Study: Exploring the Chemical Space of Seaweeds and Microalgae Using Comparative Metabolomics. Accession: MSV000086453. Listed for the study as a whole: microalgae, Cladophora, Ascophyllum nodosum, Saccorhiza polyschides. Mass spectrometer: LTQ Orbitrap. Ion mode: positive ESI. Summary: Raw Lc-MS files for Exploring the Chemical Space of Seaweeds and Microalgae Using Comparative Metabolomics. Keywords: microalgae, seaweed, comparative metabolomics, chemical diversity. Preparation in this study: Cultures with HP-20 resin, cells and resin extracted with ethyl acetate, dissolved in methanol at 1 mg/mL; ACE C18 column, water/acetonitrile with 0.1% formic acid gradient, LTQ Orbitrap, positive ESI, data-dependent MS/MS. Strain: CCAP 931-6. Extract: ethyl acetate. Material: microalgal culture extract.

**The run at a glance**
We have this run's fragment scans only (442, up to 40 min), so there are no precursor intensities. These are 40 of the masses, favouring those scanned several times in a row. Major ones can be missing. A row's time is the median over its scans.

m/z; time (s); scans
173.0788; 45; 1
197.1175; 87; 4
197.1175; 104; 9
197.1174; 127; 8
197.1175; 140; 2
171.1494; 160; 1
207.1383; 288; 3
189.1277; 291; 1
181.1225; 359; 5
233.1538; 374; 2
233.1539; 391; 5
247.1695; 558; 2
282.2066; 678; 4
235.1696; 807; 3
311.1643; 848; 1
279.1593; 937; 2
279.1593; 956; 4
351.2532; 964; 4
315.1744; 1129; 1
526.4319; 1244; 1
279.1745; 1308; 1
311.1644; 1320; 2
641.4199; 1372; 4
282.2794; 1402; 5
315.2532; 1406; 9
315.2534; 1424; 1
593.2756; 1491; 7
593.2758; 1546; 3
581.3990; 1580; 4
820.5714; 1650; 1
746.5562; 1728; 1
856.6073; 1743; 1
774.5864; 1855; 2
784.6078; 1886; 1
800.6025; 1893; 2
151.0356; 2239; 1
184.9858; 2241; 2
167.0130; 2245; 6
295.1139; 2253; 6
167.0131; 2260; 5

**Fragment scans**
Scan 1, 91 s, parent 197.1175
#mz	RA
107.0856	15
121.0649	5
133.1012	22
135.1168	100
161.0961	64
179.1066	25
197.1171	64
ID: Formula C11H16O3, ion [M+H]+. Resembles Loliolide (CC1(C)CC(O)CC2(C)OC(=O)C=C12) but not peak for peak; possibly an isomer. Belongs to Organoheterocyclic compounds > Benzofurans.
Peak assignments: 107.0856 C8H11+ (C3H6O3 lost); 121.0649 C8H9O+ (C3H8O2 lost); 133.1012 C10H13+ (CH2O2 + H2O lost); 135.1168 C10H15+ (CH2O3 lost); 161.0961 C11H13O+ (2 H2O lost); 179.1066 C11H15O2+ (H2O lost); 197.1171 C11H17O3+ (precursor)

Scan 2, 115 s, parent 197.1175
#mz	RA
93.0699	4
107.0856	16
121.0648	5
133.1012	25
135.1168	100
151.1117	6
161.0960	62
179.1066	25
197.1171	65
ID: Formula C11H16O3, ion [M+H]+. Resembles Loliolide (CC1(C)CC(O)CC2(C)OC(=O)C=C12) but not peak for peak; possibly an isomer.
Peak assignments: 93.0699 C7H9+; 107.0856 C8H11+ (C3H6O3 lost); 121.0648 C8H9O+ (C3H8O2 lost); 133.1012 C10H13+ (CH2O2 + H2O lost); 135.1168 C10H15+ (CH2O3 lost); 151.1117 C10H15O+ (CH2O2 lost); 161.0960 C11H13O+ (2 H2O lost); 179.1066 C11H15O2+ (H2O lost); 197.1171 C11H17O3+ (precursor)

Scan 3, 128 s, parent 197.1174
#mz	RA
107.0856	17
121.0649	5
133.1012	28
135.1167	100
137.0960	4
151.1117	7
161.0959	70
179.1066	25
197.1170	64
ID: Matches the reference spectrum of Loliolide. Formula C11H16O3, ion [M+H]+, structure CC1(C)CC(O)CC2(C)OC(=O)C=C12. No standard was run, so an isomer is possible.
Peak assignments: 107.0856 C8H11+ (C3H6O3 lost); 121.0649 C8H9O+ (C3H8O2 lost); 133.1012 C10H13+ (CH2O2 + H2O lost); 135.1167 C10H15+ (CH2O3 lost); 137.0960 C9H13O+ (C2H4O2 lost); 151.1117 C10H15O+ (CH2O2 lost); 161.0959 C11H13O+ (2 H2O lost); 179.1066 C11H15O2+ (H2O lost); 197.1170 C11H17O3+ (precursor)

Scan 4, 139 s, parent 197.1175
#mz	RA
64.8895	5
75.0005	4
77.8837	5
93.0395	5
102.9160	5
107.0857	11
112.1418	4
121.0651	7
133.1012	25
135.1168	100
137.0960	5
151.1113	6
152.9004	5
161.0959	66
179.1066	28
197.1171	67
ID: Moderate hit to Loliolide, CC1(C)CC(O)CC2(C)OC(=O)C=C12; C11H16O3 as [M+H]+. The formula is firmer than the structure. Compound class: Organoheterocyclic compounds > Benzofurans.
Peak assignments: 107.0857 C8H11+ (C3H6O3 lost); 121.0651 C8H9O+ (C3H8O2 lost); 133.1012 C10H13+ (CH2O2 + H2O lost); 135.1168 C10H15+ (CH2O3 lost); 137.0960 C9H13O+ (C2H4O2 lost); 151.1113 C10H15O+ (CH2O2 lost); 161.0959 C11H13O+ (2 H2O lost); 179.1066 C11H15O2+ (H2O lost); 197.1171 C11H17O3+ (precursor)

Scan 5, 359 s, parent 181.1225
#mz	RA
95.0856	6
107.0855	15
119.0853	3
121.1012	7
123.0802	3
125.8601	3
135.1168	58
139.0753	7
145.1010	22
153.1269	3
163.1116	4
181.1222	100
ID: Likely Dihydroactinidiolide, CC1(C)CCCC2(C)OC(=O)C=C12 (C11H16O2, [M+H]+). Likely class: Benzofurans.
Peak assignments: 95.0856 C7H11+ (C4H6O2 lost); 107.0855 C8H11+ (C3H6O2 lost); 119.0853 C9H11+ (C2H6O2 lost); 121.1012 C9H13+ (C2H4O2 lost); 123.0802 C8H11O+ (C3H6O lost); 135.1168 C10H15+ (CH2O2 lost); 139.0753 C8H11O2+ (C3H6 lost); 145.1010 C11H13+ (2 H2O lost); 153.1269 C10H17O+ (CO lost); 163.1116 C11H15O+ (H2O lost); 181.1222 C11H17O2+ (precursor)
Possible structures for C11H16O2 [M+H]+ (probability): Dihydroactinidiolide, CC1(C)CCCC2(C)OC(=O)C=C12 (0.80); none of these (0.20)

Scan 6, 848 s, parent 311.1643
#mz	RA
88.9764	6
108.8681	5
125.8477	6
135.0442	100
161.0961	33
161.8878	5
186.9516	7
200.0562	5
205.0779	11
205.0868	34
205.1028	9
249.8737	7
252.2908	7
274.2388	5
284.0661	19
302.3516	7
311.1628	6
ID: Likely Avobenzone, COc1ccc(C(=O)CC(=O)c2ccc(C(C)(C)C)cc2)cc1 (C20H22O3, [M+H]+). Likely class: Linear 1,3-diarylpropanoids. A better scan would help confirm this.
Peak assignments: 135.0442 C8H7O2+ methylenedioxybenzyl or methoxybenzoyl; 161.0961 C11H13O+; 311.1628 C20H23O3+ (precursor)
Possible structures for C20H22O3 [M+H]+ (probability): Avobenzone, COc1ccc(C(=O)CC(=O)c2ccc(C(C)(C)C)cc2)cc1 (0.84); none of these (0.16)

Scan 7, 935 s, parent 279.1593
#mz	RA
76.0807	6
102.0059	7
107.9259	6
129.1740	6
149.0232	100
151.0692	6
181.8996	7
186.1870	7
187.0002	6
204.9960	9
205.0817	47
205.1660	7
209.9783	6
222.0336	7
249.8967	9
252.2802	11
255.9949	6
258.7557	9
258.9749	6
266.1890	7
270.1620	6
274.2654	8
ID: Tentatively Dibutyl phthalate, CCCCOC(=O)c1ccccc1C(=O)OCCCC or a related isomer (C16H22O4, [M+H]+). Likely class: Benzene and substituted derivatives.
Peak assignments: 149.0232 C8H5O3+
Possible structures for C16H22O4 [M+H]+ (probability): Dibutyl phthalate, CCCCOC(=O)c1ccccc1C(=O)OCCCC (0.39); Butyl isobutyl phthalate, CCCCOC(=O)c1ccccc1C(=O)OCC(C)C (0.10); Diisobutyl phthalate, CC(C)COC(=O)c1ccccc1C(=O)OCC(C)C (0.05); none of these (0.46)

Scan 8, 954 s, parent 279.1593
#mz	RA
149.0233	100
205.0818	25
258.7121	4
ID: Tentatively Dibutyl phthalate, CCCCOC(=O)c1ccccc1C(=O)OCCCC or a related isomer (C16H22O4, [M+H]+). Likely class: Benzene and substituted derivatives.
Peak assignments: 149.0233 C8H5O3+
Possible structures for C16H22O4 [M+H]+ (probability): Dibutyl phthalate, CCCCOC(=O)c1ccccc1C(=O)OCCCC (0.39); Butyl isobutyl phthalate, CCCCOC(=O)c1ccccc1C(=O)OCC(C)C (0.14); Diisobutyl phthalate, CC(C)COC(=O)c1ccccc1C(=O)OCC(C)C (0.06); none of these (0.41)

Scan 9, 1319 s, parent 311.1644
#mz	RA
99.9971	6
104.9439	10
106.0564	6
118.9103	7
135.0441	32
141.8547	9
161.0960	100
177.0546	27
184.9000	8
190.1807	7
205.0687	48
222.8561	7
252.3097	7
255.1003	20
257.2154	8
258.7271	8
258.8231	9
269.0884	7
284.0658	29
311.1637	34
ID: Tentatively Avobenzone, COc1ccc(C(=O)CC(=O)c2ccc(C(C)(C)C)cc2)cc1 or a related isomer (C20H22O3, [M+H]+). Likely class: Linear 1,3-diarylpropanoids.
Peak assignments: 135.0441 C8H7O2+; 161.0960 C11H13O+; 177.0546 C10H9O3+; 311.1637 C20H23O3+ (precursor)
Possible structures for C20H22O3 [M+H]+ (probability): Avobenzone, COc1ccc(C(=O)CC(=O)c2ccc(C(C)(C)C)cc2)cc1 (0.47); none of these (0.53)

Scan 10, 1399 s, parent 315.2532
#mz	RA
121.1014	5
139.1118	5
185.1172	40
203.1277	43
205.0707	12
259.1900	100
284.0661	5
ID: Putatively Dibutyl sebacate (C18H34O4, [M+H]+): CCCCOC(=O)CCCCCCCCC(=O)OCCCC Isomers are not excluded. Class: Lipids and lipid-like molecules / Fatty Acyls.
Peak assignments: 121.1014 C9H13+; 139.1118 C9H15O+; 185.1172 C10H17O3+; 203.1277 C10H19O4+; 259.1900 C14H27O4+ (C4H8 lost)

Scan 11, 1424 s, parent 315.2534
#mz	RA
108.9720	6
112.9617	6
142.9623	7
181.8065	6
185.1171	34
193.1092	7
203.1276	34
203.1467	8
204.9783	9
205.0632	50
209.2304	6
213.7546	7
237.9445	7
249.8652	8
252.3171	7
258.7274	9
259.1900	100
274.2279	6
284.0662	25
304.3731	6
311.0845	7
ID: Tentatively Dibutyl sebacate, CCCCOC(=O)CCCCCCCCC(=O)OCCCC (C18H34O4, [M+H]+). Likely class: Fatty Acyls. A better scan would help confirm this.
Peak assignments: 185.1171 C10H17O3+; 203.1276 C10H19O4+; 259.1900 C14H27O4+ (C4H8 lost)
Possible structures for C18H34O4 [M+H]+ (probability): Dibutyl sebacate, CCCCOC(=O)CCCCCCCCC(=O)OCCCC (0.54); none of these (0.46)

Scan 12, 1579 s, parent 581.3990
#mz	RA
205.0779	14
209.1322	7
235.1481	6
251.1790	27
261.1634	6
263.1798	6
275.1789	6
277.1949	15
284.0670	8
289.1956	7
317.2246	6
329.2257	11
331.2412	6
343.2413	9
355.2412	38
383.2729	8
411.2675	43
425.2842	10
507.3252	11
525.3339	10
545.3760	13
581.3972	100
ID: Likely formula C40H52O3 ([M+H]+, ion C40H53O3+).
Peak assignments: 209.1322 C16H17+; 235.1481 C18H19+; 251.1790 C19H23+; 261.1634 C20H21+; 263.1798 C20H23+; 275.1789 C21H23+; 277.1949 C21H25+; 289.1956 C22H25+; 329.2257 C25H29+; 331.2412 C25H31+; 343.2413 C26H31+; 355.2412 C27H31+; 383.2729 C29H35+; 411.2675 C30H35O+; 425.2842 C31H37O+; 507.3252 C36H43O2+ (C4H10O lost); 581.3972 C40H53O3+ (precursor)

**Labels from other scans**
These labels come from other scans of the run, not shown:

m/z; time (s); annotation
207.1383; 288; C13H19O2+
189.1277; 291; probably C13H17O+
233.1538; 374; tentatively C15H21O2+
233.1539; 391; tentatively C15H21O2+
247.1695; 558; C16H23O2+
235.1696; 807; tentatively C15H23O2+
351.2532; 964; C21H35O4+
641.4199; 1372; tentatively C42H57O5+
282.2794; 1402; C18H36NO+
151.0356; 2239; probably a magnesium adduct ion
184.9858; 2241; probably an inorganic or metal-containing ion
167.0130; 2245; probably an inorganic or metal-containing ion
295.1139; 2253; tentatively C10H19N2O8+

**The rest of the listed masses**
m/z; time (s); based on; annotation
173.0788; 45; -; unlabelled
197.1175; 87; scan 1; tentatively Loliolide or an isomer, C11H16O3 [M+H]+
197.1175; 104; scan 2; tentatively Loliolide or an isomer, C11H16O3 [M+H]+
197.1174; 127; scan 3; putatively Loliolide, C11H16O3 [M+H]+
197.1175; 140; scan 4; tentatively Loliolide or an isomer, C11H16O3 [M+H]+
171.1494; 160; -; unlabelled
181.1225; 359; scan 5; likely Dihydroactinidiolide, C11H16O2 [M+H]+
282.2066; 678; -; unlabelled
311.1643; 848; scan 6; likely Avobenzone, C20H22O3 [M+H]+
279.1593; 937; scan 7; tentatively Dibutyl phthalate or an isomer, C16H22O4 [M+H]+, usually a lab contaminant
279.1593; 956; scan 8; tentatively Dibutyl phthalate or an isomer, C16H22O4 [M+H]+, usually a lab contaminant
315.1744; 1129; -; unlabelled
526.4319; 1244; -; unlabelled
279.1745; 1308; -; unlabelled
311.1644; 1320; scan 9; tentatively Avobenzone or an isomer, C20H22O3 [M+H]+
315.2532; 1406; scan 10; putatively Dibutyl sebacate, C18H34O4 [M+H]+, usually a lab contaminant
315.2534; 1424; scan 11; tentatively Dibutyl sebacate, C18H34O4 [M+H]+, usually a lab contaminant
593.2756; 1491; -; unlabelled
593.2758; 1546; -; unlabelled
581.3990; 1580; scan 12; probably C40H52O3 [M+H]+
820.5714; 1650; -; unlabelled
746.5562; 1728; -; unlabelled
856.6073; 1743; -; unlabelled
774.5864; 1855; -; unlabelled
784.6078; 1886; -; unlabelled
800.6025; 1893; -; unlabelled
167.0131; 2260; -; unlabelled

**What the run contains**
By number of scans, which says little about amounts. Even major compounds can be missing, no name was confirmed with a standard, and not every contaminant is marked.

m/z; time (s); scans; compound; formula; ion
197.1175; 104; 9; tentatively Loliolide or an isomer; C11H16O3; [M+H]+
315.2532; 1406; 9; putatively Dibutyl sebacate, usually a lab contaminant; C18H34O4; [M+H]+
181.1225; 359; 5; likely Dihydroactinidiolide; C11H16O2; [M+H]+
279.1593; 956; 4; tentatively Dibutyl phthalate or an isomer, usually a lab contaminant; C16H22O4; [M+H]+
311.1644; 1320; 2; tentatively Avobenzone or an isomer; C20H22O3; [M+H]+